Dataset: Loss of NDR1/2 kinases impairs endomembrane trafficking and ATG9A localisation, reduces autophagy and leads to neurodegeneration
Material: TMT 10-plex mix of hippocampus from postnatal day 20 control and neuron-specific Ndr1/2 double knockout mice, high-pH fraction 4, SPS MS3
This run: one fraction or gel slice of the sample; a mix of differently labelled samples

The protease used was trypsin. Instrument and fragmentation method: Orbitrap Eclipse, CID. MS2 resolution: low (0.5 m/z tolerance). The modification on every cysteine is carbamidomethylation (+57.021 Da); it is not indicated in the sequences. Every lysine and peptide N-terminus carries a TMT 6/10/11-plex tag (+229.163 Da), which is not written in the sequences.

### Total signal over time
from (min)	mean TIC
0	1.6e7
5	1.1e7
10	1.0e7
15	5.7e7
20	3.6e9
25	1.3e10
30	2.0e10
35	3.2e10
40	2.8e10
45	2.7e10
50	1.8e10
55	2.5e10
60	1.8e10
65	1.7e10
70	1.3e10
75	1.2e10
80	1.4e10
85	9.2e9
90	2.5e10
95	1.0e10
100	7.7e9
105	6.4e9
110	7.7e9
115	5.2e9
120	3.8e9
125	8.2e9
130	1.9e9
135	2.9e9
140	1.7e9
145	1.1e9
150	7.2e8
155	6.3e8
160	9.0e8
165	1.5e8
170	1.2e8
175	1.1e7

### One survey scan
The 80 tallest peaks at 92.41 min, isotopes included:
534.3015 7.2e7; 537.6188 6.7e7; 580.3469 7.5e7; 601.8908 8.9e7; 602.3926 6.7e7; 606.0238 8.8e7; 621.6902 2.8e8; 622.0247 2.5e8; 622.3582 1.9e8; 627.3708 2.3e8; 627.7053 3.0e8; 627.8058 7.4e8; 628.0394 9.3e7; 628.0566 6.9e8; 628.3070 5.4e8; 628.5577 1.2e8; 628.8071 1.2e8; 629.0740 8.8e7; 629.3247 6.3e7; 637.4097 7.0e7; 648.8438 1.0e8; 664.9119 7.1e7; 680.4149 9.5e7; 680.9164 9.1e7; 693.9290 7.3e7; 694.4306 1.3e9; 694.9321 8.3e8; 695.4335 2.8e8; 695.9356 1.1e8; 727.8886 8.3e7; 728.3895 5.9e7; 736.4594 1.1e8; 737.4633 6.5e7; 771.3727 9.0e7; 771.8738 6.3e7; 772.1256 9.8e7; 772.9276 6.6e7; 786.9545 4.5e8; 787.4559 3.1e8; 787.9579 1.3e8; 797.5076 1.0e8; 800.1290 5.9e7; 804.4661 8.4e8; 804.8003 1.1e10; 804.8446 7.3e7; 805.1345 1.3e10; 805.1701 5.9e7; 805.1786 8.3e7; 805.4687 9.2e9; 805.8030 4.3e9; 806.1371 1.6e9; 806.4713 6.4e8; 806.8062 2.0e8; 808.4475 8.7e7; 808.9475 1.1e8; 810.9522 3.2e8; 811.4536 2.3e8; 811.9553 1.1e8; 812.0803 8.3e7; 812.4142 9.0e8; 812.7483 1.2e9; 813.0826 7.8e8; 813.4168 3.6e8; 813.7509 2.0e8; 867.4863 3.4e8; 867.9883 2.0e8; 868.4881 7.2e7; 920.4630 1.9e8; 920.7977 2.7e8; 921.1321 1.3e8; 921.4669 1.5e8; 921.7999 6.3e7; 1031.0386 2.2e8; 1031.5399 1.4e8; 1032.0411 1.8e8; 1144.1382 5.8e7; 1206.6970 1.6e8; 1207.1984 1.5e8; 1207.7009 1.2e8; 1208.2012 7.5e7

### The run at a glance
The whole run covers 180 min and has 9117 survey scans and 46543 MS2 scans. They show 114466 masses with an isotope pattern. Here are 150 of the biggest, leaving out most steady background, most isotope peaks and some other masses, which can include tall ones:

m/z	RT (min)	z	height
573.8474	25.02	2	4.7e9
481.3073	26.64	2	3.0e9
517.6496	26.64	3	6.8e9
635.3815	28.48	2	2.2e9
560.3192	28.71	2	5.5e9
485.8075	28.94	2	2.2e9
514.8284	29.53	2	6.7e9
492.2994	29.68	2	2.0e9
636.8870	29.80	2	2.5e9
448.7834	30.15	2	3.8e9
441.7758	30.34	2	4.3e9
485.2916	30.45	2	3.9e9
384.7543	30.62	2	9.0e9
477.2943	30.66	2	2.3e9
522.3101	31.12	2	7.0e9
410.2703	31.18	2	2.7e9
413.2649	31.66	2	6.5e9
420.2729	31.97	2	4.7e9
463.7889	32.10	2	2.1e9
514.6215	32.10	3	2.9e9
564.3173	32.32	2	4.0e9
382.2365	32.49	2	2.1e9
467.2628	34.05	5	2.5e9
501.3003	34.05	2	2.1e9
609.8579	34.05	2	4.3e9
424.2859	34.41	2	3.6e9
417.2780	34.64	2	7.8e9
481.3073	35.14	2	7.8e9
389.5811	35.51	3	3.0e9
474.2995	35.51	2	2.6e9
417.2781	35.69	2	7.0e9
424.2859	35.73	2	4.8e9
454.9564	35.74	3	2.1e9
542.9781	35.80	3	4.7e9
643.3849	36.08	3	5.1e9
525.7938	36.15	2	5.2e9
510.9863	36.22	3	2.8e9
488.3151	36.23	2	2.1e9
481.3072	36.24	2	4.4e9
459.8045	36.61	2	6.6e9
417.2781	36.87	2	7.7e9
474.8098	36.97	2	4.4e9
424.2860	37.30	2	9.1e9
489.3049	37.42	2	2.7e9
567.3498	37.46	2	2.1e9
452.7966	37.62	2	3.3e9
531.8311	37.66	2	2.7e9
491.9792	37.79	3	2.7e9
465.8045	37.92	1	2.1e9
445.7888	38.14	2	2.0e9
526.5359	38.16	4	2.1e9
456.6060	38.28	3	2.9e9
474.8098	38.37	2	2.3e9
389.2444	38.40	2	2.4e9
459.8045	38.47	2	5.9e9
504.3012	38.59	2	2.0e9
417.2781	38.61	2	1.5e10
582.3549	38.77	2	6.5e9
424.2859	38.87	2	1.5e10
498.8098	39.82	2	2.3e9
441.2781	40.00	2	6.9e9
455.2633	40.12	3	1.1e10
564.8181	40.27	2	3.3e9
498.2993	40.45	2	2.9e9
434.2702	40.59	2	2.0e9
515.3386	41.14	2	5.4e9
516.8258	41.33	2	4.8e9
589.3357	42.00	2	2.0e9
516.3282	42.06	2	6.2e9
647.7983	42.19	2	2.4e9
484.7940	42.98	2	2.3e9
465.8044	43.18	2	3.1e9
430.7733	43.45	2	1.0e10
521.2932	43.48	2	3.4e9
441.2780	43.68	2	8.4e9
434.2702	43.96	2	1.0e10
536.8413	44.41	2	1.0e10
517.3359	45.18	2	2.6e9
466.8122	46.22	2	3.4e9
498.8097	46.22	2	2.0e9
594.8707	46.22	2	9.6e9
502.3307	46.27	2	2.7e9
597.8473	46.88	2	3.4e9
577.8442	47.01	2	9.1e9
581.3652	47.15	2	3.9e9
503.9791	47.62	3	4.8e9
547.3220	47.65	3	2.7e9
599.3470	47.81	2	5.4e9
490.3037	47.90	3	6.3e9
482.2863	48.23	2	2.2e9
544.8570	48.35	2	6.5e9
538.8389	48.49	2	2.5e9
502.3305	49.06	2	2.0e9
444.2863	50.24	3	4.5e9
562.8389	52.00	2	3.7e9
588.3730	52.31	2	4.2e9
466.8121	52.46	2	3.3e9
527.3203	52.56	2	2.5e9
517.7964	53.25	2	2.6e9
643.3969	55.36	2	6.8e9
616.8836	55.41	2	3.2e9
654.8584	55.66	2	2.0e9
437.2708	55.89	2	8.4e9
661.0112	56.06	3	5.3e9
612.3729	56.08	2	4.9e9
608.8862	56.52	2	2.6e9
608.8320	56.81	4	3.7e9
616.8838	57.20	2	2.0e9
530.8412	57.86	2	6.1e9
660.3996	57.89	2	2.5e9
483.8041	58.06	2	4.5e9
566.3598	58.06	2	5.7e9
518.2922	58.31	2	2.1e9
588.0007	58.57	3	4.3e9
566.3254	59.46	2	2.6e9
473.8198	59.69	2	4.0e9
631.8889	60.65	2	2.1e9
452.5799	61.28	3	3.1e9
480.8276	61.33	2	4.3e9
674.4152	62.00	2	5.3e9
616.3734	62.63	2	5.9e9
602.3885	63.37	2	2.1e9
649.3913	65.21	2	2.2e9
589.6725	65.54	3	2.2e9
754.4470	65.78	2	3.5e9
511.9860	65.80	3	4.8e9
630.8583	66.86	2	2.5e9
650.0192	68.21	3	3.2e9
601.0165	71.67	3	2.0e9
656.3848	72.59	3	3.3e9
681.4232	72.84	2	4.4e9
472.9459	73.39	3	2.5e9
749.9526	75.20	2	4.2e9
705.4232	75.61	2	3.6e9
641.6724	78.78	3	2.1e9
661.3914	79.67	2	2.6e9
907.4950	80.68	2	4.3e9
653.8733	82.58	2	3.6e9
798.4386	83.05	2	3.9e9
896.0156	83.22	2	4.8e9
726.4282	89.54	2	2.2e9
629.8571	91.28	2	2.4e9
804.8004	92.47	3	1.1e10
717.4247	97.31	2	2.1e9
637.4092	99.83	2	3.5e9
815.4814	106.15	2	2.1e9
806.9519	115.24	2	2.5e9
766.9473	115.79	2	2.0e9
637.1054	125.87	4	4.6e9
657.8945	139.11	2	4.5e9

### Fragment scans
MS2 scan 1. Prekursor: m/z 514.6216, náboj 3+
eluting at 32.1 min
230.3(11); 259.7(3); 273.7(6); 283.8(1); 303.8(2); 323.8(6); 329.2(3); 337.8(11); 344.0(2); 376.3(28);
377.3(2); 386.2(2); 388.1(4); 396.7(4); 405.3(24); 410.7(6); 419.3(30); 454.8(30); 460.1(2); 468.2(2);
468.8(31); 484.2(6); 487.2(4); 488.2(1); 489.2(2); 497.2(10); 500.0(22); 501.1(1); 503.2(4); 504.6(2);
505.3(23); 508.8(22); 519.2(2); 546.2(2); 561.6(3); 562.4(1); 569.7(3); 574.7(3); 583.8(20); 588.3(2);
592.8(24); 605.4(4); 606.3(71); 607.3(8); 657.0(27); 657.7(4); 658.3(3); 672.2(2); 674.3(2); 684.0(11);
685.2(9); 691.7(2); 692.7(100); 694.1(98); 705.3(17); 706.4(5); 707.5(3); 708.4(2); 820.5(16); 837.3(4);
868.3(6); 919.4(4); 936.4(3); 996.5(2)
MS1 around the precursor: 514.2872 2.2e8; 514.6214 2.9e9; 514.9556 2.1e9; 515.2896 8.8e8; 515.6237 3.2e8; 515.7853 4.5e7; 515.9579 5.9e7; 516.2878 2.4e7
Best match: RCQYVTEK
Posterior probability: 99%
From: Fructose-bisphosphate aldolase A (Aldoa, P05064) (or a close relative)
Annotation:
| m/z | ion |
|---|---|
| 273.7 | b2^2 |
| 303.8 | y3^2 |
| 337.8 | b3^2 |
| 376.3 | y1 |
| 377.3 | y1 isotope |
| 386.2 | b1 |
| 419.3 | b4^2 |
| 468.8 | b5^2 |
| 487.2 | y2-H2O |
| 488.2 | y2-H2O isotope |
| 505.3 | y2 |
| 508.8 | precursor-H2O^3 |
| 519.2 | b6^2 |
| 546.2 | b2 |
| 583.8 | b7^2 |
| 588.3 | y3-H2O |
| 606.3 | y3 |
| 607.3 | y3 isotope |
| 705.3 | y4 |
| 706.4 | y4 isotope |
| 837.3 | b4 |
| 868.3 | y5 |
| 936.4 | b5 |
| 996.5 | y6 |

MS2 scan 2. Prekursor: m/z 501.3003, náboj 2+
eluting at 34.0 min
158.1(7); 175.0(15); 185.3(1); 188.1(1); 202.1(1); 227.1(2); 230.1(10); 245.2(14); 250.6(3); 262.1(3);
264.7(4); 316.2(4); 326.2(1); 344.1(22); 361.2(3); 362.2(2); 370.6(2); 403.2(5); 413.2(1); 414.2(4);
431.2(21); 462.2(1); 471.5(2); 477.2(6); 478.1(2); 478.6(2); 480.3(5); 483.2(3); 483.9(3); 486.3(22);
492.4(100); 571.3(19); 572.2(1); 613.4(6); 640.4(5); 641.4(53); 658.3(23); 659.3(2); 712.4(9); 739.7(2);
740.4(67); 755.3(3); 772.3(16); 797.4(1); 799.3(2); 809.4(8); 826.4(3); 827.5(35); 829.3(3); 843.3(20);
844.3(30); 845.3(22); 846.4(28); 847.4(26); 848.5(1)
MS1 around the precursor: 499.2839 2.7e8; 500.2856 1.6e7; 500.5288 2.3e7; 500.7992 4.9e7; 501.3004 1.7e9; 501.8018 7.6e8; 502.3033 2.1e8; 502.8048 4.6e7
Best match: NSPLVSR
Posterior probability: 99%
From: Malate dehydrogenase, mitochondrial (Mdh2, P08249)
Annotation:
| m/z | ion |
|---|---|
| 158.1 | y1-NH3 |
| 175.0 | y1 |
| 245.2 | y2-NH3 |
| 262.1 | y2 |
| 316.2 | a1 |
| 344.1 | b1 |
| 361.2 | y3 |
| 403.2 | a2 |
| 413.2 | b2-H2O |
| 414.2 | b2-NH3 |
| 431.2 | b2 |
| 492.4 | precursor-H2O^2 |
| 571.3 | y5 |
| 572.2 | y5 isotope |
| 613.4 | a4 |
| 640.4 | y6-H2O |
| 641.4 | b4 |
| 658.3 | y6 |
| 659.3 | y6 isotope |
| 712.4 | a5 |
| 740.4 | b5 |
| 809.4 | b6-H2O |
| 827.5 | b6 |

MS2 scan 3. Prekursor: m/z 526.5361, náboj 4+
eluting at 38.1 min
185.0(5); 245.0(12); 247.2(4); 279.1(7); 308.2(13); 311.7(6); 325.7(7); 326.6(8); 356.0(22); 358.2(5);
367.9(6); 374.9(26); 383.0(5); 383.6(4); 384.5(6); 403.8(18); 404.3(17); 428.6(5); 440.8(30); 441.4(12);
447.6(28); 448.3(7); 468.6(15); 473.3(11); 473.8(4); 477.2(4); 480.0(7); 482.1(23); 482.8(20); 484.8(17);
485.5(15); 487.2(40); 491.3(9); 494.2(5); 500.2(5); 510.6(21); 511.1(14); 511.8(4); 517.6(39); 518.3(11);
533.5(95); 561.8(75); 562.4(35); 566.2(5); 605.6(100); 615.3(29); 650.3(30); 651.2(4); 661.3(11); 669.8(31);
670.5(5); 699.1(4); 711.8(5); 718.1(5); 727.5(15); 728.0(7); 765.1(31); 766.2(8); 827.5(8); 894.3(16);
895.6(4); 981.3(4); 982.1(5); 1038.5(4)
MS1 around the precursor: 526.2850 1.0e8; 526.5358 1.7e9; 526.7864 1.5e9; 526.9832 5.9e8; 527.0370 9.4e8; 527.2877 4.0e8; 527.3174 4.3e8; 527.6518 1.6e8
Best match: QEYDESGPSIVHRK
Posterior probability: 99%
From: Actin, cytoplasmic 2 (Actg1, P63260) (or a close relative)
Annotation:
| m/z | ion |
|---|---|
| 356.0 | y7^3 |
| 358.2 | b1 |
| 484.8 | y6^2 |
| 487.2 | b2 |
| 491.3 | b6^2 |
| 510.6 | b7-H2O^2 |
| 533.5 | y7^2 |
| 561.8 | y8^2 |
| 605.6 | y9^2 |
| 650.3 | b3 |
| 651.2 | b3 isotope |
| 669.8 | y10^2 |
| 727.5 | y11^2 |
| 765.1 | b4 |
| 766.2 | b4 isotope |
| 894.3 | b5 |
| 981.3 | b6 |
| 1038.5 | b7 |

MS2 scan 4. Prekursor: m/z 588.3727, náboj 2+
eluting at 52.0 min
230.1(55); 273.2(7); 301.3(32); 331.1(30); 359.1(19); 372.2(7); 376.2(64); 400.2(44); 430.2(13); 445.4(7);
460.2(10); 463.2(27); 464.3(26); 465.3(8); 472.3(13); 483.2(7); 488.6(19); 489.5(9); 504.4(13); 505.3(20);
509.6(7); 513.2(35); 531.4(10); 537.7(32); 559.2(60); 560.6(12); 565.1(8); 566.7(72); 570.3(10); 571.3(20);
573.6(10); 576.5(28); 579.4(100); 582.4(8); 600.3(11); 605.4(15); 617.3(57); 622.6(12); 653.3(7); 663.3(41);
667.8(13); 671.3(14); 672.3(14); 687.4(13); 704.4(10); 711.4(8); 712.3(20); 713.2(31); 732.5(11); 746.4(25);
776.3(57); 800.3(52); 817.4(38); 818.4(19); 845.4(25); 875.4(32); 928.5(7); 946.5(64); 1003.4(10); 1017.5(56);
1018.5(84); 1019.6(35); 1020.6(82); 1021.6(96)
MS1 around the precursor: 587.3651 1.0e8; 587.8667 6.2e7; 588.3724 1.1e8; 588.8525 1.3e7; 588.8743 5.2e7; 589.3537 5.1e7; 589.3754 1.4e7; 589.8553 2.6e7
Best match: AVLSAEK
Posterior probability: 99%
From: Serpin H1 (Serpinh1, P19324) (or a close relative)
Annotation:
| m/z | ion |
|---|---|
| 273.2 | a1 |
| 301.3 | b1 |
| 359.1 | y1-NH3 |
| 372.2 | a2 |
| 376.2 | y1 |
| 400.2 | b2 |
| 505.3 | y2 |
| 513.2 | b3 |
| 576.5 | y3 |
| 579.4 | precursor-H2O^2 |
| 582.4 | b4-H2O |
| 600.3 | b4 |
| 653.3 | b5-H2O |
| 663.3 | y4 |
| 671.3 | b5 |
| 776.3 | y5 |
| 800.3 | b6 |
| 875.4 | y6 |

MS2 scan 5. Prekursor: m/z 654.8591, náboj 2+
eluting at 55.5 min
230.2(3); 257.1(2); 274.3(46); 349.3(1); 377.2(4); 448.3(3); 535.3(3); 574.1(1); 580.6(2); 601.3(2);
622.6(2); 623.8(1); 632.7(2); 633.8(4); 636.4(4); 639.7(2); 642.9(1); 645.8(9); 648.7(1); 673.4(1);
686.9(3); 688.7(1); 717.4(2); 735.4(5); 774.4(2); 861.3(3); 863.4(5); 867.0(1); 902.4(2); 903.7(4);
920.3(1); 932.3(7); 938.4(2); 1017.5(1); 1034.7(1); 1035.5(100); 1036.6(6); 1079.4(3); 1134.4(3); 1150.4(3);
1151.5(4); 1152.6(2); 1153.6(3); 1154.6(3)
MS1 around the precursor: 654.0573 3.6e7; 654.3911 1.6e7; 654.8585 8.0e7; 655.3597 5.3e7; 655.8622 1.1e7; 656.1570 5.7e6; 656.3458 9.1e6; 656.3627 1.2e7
Best match: FASTVQGDVR
Posterior probability: 99%
From: Ketimine reductase mu-crystallin (Crym, O54983)
Annotation:
| m/z | ion |
|---|---|
| 274.3 | y2 |
| 377.2 | b1 |
| 448.3 | b2 |
| 535.3 | b3 |
| 636.4 | b4 |
| 645.8 | precursor-H2O^2 |
| 735.4 | b5 |
| 861.3 | y8 |
| 863.4 | b6 |
| 932.3 | y9 |
| 1035.5 | b8 |
| 1036.6 | b8 isotope |
| 1134.4 | b9 |

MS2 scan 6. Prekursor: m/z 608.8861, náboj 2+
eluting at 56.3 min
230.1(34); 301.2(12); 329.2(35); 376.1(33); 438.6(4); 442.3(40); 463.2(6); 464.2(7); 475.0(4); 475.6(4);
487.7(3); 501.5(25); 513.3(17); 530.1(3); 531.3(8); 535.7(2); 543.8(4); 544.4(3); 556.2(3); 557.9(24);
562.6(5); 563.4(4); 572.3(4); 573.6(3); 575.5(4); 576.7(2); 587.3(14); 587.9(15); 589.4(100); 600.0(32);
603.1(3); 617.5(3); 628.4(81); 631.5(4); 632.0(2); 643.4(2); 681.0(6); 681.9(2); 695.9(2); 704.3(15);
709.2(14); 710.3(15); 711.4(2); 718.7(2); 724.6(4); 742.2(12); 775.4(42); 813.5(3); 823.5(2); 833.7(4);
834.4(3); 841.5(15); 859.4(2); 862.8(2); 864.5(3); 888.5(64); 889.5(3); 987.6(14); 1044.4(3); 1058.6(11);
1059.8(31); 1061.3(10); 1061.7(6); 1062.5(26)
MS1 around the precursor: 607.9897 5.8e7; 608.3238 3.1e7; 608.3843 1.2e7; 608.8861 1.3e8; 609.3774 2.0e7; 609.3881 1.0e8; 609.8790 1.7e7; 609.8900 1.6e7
Best match: VIADNVK
Posterior probability: 99%
From: Triosephosphate isomerase (Tpi1, P17751)
Annotation:
| m/z | ion |
|---|---|
| 301.2 | a1 |
| 329.2 | b1 |
| 376.1 | y1 |
| 442.3 | b2 |
| 513.3 | b3 |
| 572.3 | y3-NH3 |
| 589.4 | y3 |
| 600.0 | precursor-H2O^2 |
| 628.4 | b4 |
| 704.3 | y4 |
| 742.2 | b5 |
| 775.4 | y5 |
| 823.5 | b6-H2O |
| 841.5 | b6 |
| 888.5 | y6 |
| 889.5 | y6 isotope |

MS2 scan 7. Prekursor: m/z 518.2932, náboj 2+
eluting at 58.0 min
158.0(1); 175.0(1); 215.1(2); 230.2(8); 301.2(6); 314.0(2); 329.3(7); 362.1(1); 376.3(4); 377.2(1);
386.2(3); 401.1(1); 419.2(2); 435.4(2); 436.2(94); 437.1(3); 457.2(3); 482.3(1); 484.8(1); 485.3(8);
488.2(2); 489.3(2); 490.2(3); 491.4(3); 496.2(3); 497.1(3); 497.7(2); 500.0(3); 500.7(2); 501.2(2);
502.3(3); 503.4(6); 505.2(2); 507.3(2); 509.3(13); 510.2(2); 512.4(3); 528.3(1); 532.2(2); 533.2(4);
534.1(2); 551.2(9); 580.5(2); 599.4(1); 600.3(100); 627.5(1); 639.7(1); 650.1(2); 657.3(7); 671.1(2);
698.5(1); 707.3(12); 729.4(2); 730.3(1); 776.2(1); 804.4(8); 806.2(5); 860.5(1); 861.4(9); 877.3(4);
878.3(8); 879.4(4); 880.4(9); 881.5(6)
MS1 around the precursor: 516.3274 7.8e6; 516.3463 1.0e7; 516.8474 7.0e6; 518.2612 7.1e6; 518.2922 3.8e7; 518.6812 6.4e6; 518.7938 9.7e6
Best match: VGVN[Deamidated]GFGR
Posterior probability: 99%
From: Glyceraldehyde-3-phosphate dehydrogenase (Gapdh, P16858)
Annotation:
| m/z | ion |
|---|---|
| 301.2 | a1 |
| 329.3 | b1 |
| 386.2 | b2 |
| 436.2 | y4 |
| 437.1 | y4 isotope |
| 485.3 | b3 |
| 509.3 | precursor-H2O^2 |
| 533.2 | y5-H2O |
| 551.2 | y5 |
| 600.3 | b4 |
| 657.3 | b5 |
| 707.3 | y7 |
| 804.4 | b6 |
| 861.4 | b7 |

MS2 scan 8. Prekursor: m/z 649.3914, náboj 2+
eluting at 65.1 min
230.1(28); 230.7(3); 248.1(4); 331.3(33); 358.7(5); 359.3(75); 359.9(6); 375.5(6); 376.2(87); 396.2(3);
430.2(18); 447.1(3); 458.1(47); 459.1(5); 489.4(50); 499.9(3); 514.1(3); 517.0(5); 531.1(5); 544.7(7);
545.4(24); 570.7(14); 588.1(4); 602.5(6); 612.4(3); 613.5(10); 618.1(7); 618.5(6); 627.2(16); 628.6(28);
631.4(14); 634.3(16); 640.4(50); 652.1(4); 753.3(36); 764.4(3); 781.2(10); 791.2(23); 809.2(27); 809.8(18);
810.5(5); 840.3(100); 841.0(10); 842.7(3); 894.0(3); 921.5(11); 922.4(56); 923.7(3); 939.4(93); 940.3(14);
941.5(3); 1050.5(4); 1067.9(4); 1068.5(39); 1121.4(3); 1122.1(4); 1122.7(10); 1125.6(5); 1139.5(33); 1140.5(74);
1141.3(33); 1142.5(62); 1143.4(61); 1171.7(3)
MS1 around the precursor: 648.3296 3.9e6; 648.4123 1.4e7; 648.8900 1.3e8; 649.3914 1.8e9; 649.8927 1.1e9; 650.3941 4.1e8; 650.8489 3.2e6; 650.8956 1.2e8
Best match: EVSTYIK
Posterior probability: 99%
From: Elongation factor 1-alpha 1 (Eef1a1, P10126)
Annotation:
| m/z | ion |
|---|---|
| 331.3 | a1 |
| 359.3 | b1 |
| 376.2 | y1 |
| 430.2 | a2 |
| 458.1 | b2 |
| 459.1 | b2 isotope |
| 489.4 | y2 |
| 545.4 | b3 |
| 634.3 | y3-H2O |
| 640.4 | precursor-H2O^2 |
| 652.1 | y3 |
| 753.3 | y4 |
| 791.2 | b5-H2O |
| 809.2 | b5 |
| 840.3 | y5 |
| 921.5 | y6-H2O |
| 922.4 | b6 |
| 939.4 | y6 |
| 940.3 | y6 isotope |

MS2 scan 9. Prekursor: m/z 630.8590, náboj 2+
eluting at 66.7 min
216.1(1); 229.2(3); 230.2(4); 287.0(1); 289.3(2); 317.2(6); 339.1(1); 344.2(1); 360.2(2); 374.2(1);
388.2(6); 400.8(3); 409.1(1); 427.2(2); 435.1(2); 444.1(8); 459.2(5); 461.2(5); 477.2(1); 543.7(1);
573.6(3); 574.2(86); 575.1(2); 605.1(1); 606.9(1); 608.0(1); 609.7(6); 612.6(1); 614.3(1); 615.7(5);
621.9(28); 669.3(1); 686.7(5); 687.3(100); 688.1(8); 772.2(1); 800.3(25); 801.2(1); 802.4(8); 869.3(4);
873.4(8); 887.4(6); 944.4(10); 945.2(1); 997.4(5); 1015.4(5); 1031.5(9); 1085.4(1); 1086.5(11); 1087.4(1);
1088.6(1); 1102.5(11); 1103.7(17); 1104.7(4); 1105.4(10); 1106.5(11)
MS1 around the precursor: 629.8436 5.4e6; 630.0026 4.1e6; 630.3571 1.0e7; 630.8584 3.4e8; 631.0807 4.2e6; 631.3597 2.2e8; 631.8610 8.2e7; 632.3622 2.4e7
Best match: SAADLISQAR
Posterior probability: 99%
From: Dihydropyrimidinase-related protein 3 (Dpysl3, Q62188)
Annotation:
| m/z | ion |
|---|---|
| 229.2 | y2-NH3 |
| 317.2 | b1 |
| 360.2 | a2 |
| 374.2 | y3 |
| 388.2 | b2 |
| 444.1 | y4-NH3 |
| 459.2 | b3 |
| 461.2 | y4 |
| 574.2 | y5 or b4 |
| 621.9 | precursor-H2O^2 |
| 687.3 | y6 |
| 688.1 | y6 isotope |
| 800.3 | b6 |
| 801.2 | b6 isotope |
| 802.4 | y7 |
| 869.3 | b7-H2O |
| 873.4 | y8 |
| 887.4 | b7 |
| 944.4 | y9 |
| 945.2 | y9 isotope |
| 997.4 | b8-H2O |
| 1015.4 | b8 |
| 1086.5 | b9 |
| 1087.4 | b9 isotope |

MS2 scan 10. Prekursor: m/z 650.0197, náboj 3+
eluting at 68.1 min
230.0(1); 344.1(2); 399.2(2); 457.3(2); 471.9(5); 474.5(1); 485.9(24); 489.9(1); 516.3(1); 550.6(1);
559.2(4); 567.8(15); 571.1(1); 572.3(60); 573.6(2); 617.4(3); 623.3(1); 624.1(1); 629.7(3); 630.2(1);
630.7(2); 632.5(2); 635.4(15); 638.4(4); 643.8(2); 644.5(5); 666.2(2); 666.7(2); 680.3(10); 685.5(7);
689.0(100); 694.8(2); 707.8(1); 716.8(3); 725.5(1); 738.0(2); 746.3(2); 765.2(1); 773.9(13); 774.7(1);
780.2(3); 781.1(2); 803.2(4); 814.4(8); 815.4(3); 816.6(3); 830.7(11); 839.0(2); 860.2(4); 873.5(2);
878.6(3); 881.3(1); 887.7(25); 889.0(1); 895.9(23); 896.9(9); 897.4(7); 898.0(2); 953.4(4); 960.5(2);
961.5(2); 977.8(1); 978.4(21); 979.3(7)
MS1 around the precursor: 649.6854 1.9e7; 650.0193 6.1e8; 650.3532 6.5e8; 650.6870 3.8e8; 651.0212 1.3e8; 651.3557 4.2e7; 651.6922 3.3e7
Best match: NLDIERPTYTNLNR
Posterior probability: 99%
From: Tubulin alpha-1A chain (Tuba1a, P68369) (or a close relative)
Annotation:
| m/z | ion |
|---|---|
| 344.1 | b1 |
| 457.3 | b2 |
| 485.9 | b6^2 |
| 567.8 | y9^2 |
| 572.3 | b3 |
| 617.4 | y5 |
| 680.3 | y11-NH3^2 or y11-H2O^2 |
| 685.5 | b4 |
| 689.0 | y11^2 |
| 716.8 | b10^2 |
| 746.3 | y12^2 |
| 773.9 | b11^2 |
| 803.2 | y13^2 |
| 814.4 | b5 |
| 815.4 | b5 isotope |
| 830.7 | b12^2 |
| 878.6 | b13-H2O^2 |
| 887.7 | b13^2 |
| 960.5 | y8-H2O |
| 961.5 | y8-H2O isotope |
| 978.4 | y8 |
| 979.3 | y8 isotope |

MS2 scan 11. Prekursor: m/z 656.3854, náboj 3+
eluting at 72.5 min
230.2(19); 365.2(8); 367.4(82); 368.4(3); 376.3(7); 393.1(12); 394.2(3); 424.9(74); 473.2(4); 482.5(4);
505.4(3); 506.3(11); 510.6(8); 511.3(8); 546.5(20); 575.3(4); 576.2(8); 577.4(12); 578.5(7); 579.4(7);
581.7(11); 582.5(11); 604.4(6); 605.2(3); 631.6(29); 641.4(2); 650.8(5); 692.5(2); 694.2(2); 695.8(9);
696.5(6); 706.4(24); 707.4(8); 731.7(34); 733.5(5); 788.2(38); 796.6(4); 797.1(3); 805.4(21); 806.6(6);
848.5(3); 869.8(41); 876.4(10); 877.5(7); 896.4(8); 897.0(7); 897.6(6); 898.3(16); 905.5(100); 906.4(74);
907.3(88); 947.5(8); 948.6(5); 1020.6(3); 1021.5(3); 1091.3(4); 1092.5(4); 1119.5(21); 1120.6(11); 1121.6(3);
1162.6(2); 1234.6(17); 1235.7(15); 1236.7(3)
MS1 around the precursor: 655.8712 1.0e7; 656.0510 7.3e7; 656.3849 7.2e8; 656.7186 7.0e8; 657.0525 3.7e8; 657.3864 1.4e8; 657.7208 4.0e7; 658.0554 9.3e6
Best match: YLAEVAAGDDKK
Posterior probability: 99%
From: 14-3-3 protein zeta/delta (Ywhaz, P63101)
Annotation:
| m/z | ion |
|---|---|
| 365.2 | a1 |
| 367.4 | y2^2 |
| 376.3 | y1 |
| 393.1 | b1 |
| 394.2 | b1 isotope |
| 424.9 | y3^2 |
| 506.3 | b2 |
| 511.3 | y5^2 |
| 546.5 | y6^2 |
| 577.4 | b3 |
| 581.7 | y7^2 |
| 631.6 | y8^2 |
| 695.8 | y9^2 |
| 706.4 | b4 |
| 707.4 | b4 isotope |
| 731.7 | y10^2 |
| 733.5 | y2 |
| 788.2 | y11^2 |
| 796.6 | b11^2 |
| 805.4 | b5 |
| 806.6 | b5 isotope |
| 848.5 | y3 |
| 876.4 | b6 |
| 877.5 | b6 isotope |
| 947.5 | b7 |
| 948.6 | b7 isotope |
| 1020.6 | y5 |
| 1119.5 | b9 |
| 1120.6 | b9 isotope |
| 1162.6 | y7 |
| 1234.6 | b10 |
| 1235.7 | b10 isotope |

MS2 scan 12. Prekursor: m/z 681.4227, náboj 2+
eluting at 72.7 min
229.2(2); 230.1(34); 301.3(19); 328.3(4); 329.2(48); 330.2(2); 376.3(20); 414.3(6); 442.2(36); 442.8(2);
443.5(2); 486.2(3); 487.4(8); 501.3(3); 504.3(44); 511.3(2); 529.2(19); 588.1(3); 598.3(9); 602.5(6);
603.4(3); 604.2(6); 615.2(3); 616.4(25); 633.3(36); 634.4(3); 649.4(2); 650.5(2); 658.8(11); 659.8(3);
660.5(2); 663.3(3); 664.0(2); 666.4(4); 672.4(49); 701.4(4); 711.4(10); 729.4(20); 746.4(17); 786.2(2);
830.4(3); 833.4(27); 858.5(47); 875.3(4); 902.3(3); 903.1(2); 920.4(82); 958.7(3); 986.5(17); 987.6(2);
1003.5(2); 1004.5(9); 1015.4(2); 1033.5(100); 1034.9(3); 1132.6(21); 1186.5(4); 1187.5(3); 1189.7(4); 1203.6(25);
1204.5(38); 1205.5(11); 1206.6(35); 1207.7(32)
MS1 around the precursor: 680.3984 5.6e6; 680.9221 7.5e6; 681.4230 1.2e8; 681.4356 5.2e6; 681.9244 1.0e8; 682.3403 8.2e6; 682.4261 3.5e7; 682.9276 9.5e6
Best match: VISSIEQK
Posterior probability: 95%
From: 14-3-3 protein eta (Ywhah, P68510) (or a close relative)
Annotation:
| m/z | ion |
|---|---|
| 301.3 | a1 |
| 329.2 | b1 |
| 376.3 | y1 |
| 414.3 | a2 |
| 442.2 | b2 |
| 501.3 | a3 |
| 504.3 | y2 |
| 511.3 | b3-H2O |
| 529.2 | b3 |
| 598.3 | b4-H2O |
| 615.2 | y3-H2O |
| 616.4 | b4 |
| 633.3 | y3 |
| 634.4 | y3 isotope |
| 672.4 | precursor-H2O^2 |
| 701.4 | a5 |
| 711.4 | b5-H2O |
| 729.4 | b5 or y4-NH3 |
| 746.4 | y4 |
| 830.4 | a6 |
| 833.4 | y5 |
| 858.5 | b6 |
| 920.4 | y6 |
| 986.5 | b7 |
| 987.6 | b7 isotope |
| 1033.5 | y7 |

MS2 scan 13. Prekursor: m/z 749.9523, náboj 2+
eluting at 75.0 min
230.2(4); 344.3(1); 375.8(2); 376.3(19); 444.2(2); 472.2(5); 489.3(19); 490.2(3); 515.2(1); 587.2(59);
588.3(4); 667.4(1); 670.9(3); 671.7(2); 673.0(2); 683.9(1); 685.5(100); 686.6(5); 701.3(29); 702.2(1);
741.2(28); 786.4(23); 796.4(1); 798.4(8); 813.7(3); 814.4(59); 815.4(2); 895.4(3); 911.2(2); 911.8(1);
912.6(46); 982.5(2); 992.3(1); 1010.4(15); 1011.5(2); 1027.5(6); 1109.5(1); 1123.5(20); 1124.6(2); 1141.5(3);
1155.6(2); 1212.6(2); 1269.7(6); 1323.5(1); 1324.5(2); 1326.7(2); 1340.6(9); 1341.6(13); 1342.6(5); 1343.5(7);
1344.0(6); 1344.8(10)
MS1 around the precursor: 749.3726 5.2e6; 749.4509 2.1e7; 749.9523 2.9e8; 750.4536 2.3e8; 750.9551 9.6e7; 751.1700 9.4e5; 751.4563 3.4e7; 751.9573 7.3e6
Best match: GGQDNIPVLK
Posterior probability: 99%
From: Sodium/potassium-transporting ATPase subunit alpha-3 (Atp1a3, Q6PIC6)
Annotation:
| m/z | ion |
|---|---|
| 376.3 | y1 |
| 444.2 | a3 |
| 489.3 | y2 |
| 490.2 | y2 isotope |
| 587.2 | b4 |
| 685.5 | y4 |
| 686.6 | y4 isotope |
| 701.3 | b5 |
| 702.2 | b5 isotope |
| 741.2 | precursor-H2O^2 |
| 786.4 | a6 |
| 798.4 | y5 |
| 814.4 | b6 |
| 815.4 | b6 isotope |
| 895.4 | y6-NH3 |
| 912.6 | y6 |
| 1010.4 | b8 |
| 1011.5 | b8 isotope |
| 1027.5 | y7 |
| 1123.5 | b9 |
| 1124.6 | b9 isotope |

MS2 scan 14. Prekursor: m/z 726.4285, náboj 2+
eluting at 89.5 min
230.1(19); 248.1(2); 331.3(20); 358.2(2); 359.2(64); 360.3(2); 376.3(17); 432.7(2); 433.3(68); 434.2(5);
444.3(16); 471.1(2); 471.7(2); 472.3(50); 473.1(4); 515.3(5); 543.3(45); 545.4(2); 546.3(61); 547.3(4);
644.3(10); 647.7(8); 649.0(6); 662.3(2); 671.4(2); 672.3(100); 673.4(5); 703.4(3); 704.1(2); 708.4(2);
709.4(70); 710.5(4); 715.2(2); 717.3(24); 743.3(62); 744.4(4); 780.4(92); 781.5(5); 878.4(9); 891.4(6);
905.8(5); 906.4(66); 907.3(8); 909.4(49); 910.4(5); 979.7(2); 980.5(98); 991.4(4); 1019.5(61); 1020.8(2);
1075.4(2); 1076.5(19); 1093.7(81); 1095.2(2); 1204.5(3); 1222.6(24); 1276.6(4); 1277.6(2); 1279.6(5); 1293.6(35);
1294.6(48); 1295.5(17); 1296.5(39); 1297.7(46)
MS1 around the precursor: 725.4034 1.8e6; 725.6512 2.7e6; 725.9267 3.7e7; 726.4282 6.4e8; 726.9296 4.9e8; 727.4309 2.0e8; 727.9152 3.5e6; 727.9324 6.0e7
Best match: EIAEAYLGK
Posterior probability: 99%
From: Heat shock cognate 71 kDa protein (Hspa8, P63017)
Annotation:
| m/z | ion |
|---|---|
| 331.3 | a1 |
| 358.2 | y1-H2O |
| 359.2 | b1 |
| 360.3 | b1 isotope |
| 376.3 | y1 |
| 433.3 | y2 |
| 434.2 | y2 isotope |
| 444.3 | a2 |
| 472.3 | b2 |
| 473.1 | b2 isotope |
| 515.3 | a3 |
| 543.3 | b3 |
| 546.3 | y3 |
| 644.3 | a4 |
| 672.3 | b4 |
| 673.4 | b4 isotope |
| 709.4 | y4 |
| 710.5 | y4 isotope |
| 717.3 | precursor-H2O^2 |
| 743.3 | b5 |
| 744.4 | b5 isotope |
| 780.4 | y5 |
| 781.5 | y5 isotope |
| 878.4 | a6 |
| 891.4 | y6-H2O |
| 906.4 | b6 |
| 907.3 | b6 isotope |
| 909.4 | y6 |
| 910.4 | y6 isotope |
| 980.5 | y7 |
| 991.4 | a7 |
| 1019.5 | b7 |
| 1076.5 | b8 |
| 1093.7 | y8 |

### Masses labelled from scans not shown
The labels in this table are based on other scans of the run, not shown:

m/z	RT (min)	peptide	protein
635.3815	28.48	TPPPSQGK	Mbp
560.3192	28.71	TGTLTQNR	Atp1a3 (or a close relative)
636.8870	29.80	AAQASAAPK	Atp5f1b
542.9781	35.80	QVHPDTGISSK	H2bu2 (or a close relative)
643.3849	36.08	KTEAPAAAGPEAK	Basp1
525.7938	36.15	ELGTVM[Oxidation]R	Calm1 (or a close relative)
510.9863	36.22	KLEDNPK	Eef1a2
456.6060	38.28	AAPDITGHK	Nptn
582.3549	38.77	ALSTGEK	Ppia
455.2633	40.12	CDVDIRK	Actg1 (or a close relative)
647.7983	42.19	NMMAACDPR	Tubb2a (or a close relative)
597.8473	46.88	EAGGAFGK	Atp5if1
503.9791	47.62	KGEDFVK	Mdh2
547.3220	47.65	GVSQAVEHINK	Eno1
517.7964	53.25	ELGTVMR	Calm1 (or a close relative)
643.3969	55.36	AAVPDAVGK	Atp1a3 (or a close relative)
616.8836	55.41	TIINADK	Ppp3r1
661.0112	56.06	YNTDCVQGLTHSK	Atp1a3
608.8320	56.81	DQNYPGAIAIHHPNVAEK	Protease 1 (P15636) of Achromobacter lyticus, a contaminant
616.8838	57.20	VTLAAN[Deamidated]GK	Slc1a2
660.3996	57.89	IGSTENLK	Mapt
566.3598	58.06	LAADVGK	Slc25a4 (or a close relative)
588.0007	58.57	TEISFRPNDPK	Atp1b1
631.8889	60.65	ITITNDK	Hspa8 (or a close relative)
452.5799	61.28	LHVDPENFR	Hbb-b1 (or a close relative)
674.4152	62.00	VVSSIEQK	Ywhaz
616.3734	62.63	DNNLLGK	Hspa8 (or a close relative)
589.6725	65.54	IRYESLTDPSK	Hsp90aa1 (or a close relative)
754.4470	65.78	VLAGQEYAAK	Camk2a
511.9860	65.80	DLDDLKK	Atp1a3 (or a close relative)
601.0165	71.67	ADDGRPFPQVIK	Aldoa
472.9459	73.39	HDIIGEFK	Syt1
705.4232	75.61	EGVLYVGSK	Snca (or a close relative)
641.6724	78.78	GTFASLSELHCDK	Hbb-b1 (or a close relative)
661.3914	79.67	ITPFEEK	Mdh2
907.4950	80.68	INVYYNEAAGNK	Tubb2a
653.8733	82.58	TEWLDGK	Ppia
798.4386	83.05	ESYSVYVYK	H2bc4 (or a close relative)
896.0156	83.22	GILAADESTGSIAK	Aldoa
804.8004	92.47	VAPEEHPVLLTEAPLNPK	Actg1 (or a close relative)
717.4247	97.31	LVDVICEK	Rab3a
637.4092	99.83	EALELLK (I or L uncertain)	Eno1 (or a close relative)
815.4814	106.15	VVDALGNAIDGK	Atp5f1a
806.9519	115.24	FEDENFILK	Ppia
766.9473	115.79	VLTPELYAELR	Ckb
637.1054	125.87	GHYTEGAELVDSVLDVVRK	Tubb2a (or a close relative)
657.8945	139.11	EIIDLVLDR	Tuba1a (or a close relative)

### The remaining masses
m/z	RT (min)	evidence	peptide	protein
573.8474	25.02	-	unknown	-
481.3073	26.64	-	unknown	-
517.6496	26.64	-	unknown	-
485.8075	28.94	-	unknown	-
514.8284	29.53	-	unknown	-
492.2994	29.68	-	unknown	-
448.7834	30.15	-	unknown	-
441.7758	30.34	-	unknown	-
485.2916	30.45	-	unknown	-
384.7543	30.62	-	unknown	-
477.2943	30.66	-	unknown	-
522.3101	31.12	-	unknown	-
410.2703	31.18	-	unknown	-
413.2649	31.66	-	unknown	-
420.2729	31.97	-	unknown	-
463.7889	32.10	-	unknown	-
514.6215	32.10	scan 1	RCQYVTEK	Aldoa (or a close relative)
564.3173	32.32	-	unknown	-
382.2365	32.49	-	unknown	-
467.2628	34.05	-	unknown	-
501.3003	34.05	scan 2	NSPLVSR	Mdh2
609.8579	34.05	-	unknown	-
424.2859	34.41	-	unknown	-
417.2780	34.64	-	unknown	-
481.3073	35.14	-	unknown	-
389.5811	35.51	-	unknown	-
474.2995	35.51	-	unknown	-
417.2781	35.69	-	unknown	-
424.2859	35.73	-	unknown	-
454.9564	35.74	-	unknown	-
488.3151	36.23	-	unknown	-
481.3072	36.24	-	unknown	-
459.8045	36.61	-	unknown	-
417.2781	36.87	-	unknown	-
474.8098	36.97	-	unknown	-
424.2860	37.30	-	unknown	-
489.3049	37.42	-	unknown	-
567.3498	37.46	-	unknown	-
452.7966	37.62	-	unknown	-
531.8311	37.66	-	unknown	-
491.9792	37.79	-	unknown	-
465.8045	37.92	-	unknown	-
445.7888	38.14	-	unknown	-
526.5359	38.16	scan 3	QEYDESGPSIVHRK	Actg1 (or a close relative)
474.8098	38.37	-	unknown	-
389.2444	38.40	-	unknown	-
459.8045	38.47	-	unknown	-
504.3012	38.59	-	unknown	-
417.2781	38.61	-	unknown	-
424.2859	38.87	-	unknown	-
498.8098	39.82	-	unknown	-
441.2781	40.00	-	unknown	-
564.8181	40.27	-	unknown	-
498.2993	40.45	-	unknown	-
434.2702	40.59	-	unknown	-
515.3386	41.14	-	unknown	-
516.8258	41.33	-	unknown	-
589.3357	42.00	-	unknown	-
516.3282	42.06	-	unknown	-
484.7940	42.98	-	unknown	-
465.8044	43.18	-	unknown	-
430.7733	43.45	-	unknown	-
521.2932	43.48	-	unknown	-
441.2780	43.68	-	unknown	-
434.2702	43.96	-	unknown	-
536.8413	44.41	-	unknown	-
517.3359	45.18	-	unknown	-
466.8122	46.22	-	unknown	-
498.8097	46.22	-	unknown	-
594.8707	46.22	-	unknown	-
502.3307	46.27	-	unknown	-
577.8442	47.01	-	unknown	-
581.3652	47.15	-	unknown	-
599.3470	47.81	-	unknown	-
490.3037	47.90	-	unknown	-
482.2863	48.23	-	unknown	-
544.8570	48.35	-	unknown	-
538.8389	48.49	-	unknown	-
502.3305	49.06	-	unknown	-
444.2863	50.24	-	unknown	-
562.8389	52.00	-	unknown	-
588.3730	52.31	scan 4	AVLSAEK	Serpinh1 (or a close relative)
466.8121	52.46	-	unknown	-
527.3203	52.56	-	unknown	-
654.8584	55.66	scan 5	FASTVQGDVR	Crym
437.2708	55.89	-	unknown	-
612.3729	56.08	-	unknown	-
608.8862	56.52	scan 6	VIADNVK	Tpi1
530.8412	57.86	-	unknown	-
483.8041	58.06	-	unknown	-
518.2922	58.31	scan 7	VGVN[Deamidated]GFGR	Gapdh
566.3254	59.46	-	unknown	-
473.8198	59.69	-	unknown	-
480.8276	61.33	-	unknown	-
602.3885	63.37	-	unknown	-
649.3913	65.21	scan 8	EVSTYIK	Eef1a1
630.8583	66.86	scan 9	SAADLISQAR	Dpysl3
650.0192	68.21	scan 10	NLDIERPTYTNLNR	Tuba1a (or a close relative)
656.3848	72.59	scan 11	YLAEVAAGDDKK	Ywhaz
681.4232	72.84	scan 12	VISSIEQK	Ywhah (or a close relative)
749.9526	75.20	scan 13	GGQDNIPVLK	Atp1a3
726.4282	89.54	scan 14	EIAEAYLGK	Hspa8
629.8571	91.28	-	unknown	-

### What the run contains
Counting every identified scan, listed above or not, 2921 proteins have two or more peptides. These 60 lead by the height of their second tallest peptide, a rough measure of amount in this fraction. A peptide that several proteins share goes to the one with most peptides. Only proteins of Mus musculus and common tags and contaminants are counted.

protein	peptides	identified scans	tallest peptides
Actin, cytoplasmic 2 (Actg1, P63260)	38	129	1.1e10 1.1e10 2.1e9
Sodium/potassium-transporting ATPase subunit alpha-3 (Atp1a3, Q6PIC6)	41	153	6.8e9 5.5e9 5.3e9
Tubulin alpha-1A chain (Tuba1a, P68369) (or a close relative)	25	178	1.2e10 4.5e9 3.2e9
Tubulin beta-2A chain (Tubb2a, Q7TMM9)	22	91	4.6e9 4.3e9 2.4e9
Peptidyl-prolyl cis-trans isomerase A (Ppia, P17742)	6	23	6.5e9 3.6e9 2.5e9
14-3-3 protein zeta/delta (Ywhaz, P63101)	14	46	5.3e9 3.3e9 8.0e8
ADP/ATP translocase 1 (Slc25a4, P48962)	10	13	5.7e9 3.1e9 1.7e9
Fructose-bisphosphate aldolase A (Aldoa, P05064)	22	42	4.8e9 2.9e9 2.0e9
Alpha-enolase (Eno1, P17182)	21	59	3.5e9 2.7e9 1.3e9
Malate dehydrogenase, mitochondrial (Mdh2, P08249)	13	30	4.8e9 2.6e9 2.1e9
Heat shock cognate 71 kDa protein (Hspa8, P63017)	31	56	5.9e9 2.2e9 2.1e9
Glyceraldehyde-3-phosphate dehydrogenase (Gapdh, P16858)	14	124	4.0e9 2.1e9 1.7e9
Hemoglobin subunit beta-1 (Hbb-b1, P02088)	7	14	3.1e9 2.1e9 8.1e8
Myelin basic protein (Mbp, P04370)	7	21	2.2e9 2.0e9 1.1e9
Elongation factor 1-alpha 2 (Eef1a2, P62631)	9	14	2.8e9 1.8e9 8.8e8
Malate dehydrogenase, cytoplasmic (Mdh1, P14152)	10	13	1.8e9 1.7e9 1.0e9
ATP synthase F(1) complex subunit alpha, mitochondrial (Atp5f1a, Q03265)	23	66	2.1e9 1.6e9 1.5e9
Dihydropyrimidinase-related protein 3 (Dpysl3, Q62188)	16	52	2.5e9 1.5e9 1.4e9
ATP synthase F(1) complex catalytic subunit beta, mitochondrial (Atp5f1b, P56480)	25	68	2.5e9 1.4e9 1.1e9
Non-selective voltage-gated ion channel VDAC1 (Vdac1, Q60932)	12	23	1.9e9 1.4e9 4.3e8
Serine/threonine-protein phosphatase 2A 65 kDa regulatory subunit A alpha isoform (Ppp2r1a, Q76MZ3)	11	12	1.5e9 1.4e9 1.3e8
Synaptophysin (Syp, Q62277)	4	6	1.7e9 1.4e9 2.8e8
Cytochrome c oxidase subunit NDUFA4 (Ndufa4, Q62425)	2	5	1.7e9 1.3e9
Alpha-synuclein (Snca, O55042)	3	4	3.6e9 1.3e9 9.1e8
Neurogranin (Nrgn, P60761)	2	4	1.6e9 1.3e9
Vesicle-fusing ATPase (Nsf, P46460)	31	48	1.2e9 1.2e9 1.1e9
Heat shock protein HSP 90-alpha (Hsp90aa1, P07901)	21	46	2.2e9 1.2e9 1.2e9
Cofilin-1 (Cfl1, P18760)	8	14	2.0e9 1.2e9 7.4e8
Spectrin alpha chain, non-erythrocytic 1 (Sptan1, P16546)	103	177	1.2e9 1.1e9 9.2e8
Clathrin heavy chain 1 (Cltc, Q68FD5)	41	71	1.8e9 1.1e9 8.1e8
Neural cell adhesion molecule 1 (Ncam1, P13595)	26	50	1.2e9 1.1e9 7.7e8
Calmodulin-1 (Calm1, P0DP26)	9	22	5.2e9 1.1e9 2.0e8
Dihydropyrimidinase-related protein 2 (Dpysl2, O08553)	18	60	1.5e9 1.0e9 7.4e8
Creatine kinase B-type (Ckb, Q04447)	14	53	2.0e9 1.0e9 7.8e8
Ketimine reductase mu-crystallin (Crym, O54983)	10	16	2.0e9 1.0e9 3.2e8
Cytochrome c oxidase subunit 5B, mitochondrial (Cox5b, P19536)	8	15	1.0e9 9.9e8 2.1e8
H2B.U histone 2 (H2bu2, Q9D2U9) (or a close relative)	5	9	4.7e9 9.8e8 3.2e8
Dynamin-1 (Dnm1, P39053)	25	35	1.2e9 9.7e8 6.0e8
Spectrin beta chain, non-erythrocytic 1 (Sptbn1, Q62261)	92	168	1.1e9 9.6e8 4.8e8
ATP synthase peripheral stalk subunit OSCP, mitochondrial (Atp5po, Q9DB20)	5	7	1.4e9 9.4e8 4.7e8
Sodium/potassium-transporting ATPase subunit alpha-2 (Atp1a2, Q6PIE5)	13	28	1.0e9 8.8e8 2.5e8
Elongation factor 1-alpha 1 (Eef1a1, P10126)	11	23	2.2e9 8.8e8 7.4e8
Glutamate dehydrogenase 1, mitochondrial (Glud1, P26443)	13	22	9.3e8 8.7e8 6.2e8
Ubiquitin-ribosomal protein eS31 fusion protein (Rps27a, P62983) (or a close relative)	4	7	1.4e9 8.4e8 3.6e8
Hexokinase-1 (Hk1, P17710)	28	36	7.7e8 7.7e8 4.4e8
Phosphoglycerate kinase 1 (Pgk1, P09411)	11	21	1.4e9 7.6e8 3.5e8
Succinyl-CoA:3-ketoacid coenzyme A transferase 1, mitochondrial (Oxct1, Q9D0K2)	11	32	9.9e8 7.5e8 6.6e8
Neuronal membrane glycoprotein M6-a (Gpm6a, P35802)	7	7	8.2e8 7.2e8 6.4e8
Ubiquitin-like modifier-activating enzyme 1 (Uba1, Q02053)	22	33	7.6e8 7.1e8 3.8e8
Ras-related protein Rab-1A (Rab1a, P62821)	12	29	7.8e8 7.1e8 1.1e8
Synaptotagmin-1 (Syt1, P46096)	10	27	2.5e9 7.1e8 3.2e8
Cytochrome b-c1 complex subunit 2, mitochondrial (Uqcrc2, Q9DB77)	8	13	9.1e8 7.0e8 5.5e8
14-3-3 protein eta (Ywhah, P68510)	11	20	4.4e9 6.9e8 6.9e8
V-type proton ATPase subunit B, brain isoform (Atp6v1b2, P62814)	20	38	7.2e8 6.8e8 2.5e8
Glucose-6-phosphate isomerase (Gpi, P06745)	15	25	7.0e8 6.5e8 2.6e8
Dynein light chain 1, cytoplasmic (Dynll1, P63168)	2	4	1.7e9 6.5e8
Aconitate hydratase, mitochondrial (Aco2, Q99KI0)	22	43	8.0e8 6.4e8 5.9e8
Heterogeneous nuclear ribonucleoproteins A2/B1 (Hnrnpa2b1, O88569)	16	28	8.6e8 6.4e8 6.0e8
Neurofilament medium polypeptide (Nefm, P08553)	19	27	1.2e9 6.4e8 2.9e8
Dihydropyrimidinase-related protein 1 (Crmp1, P97427)	20	62	1.2e9 6.3e8 4.8e8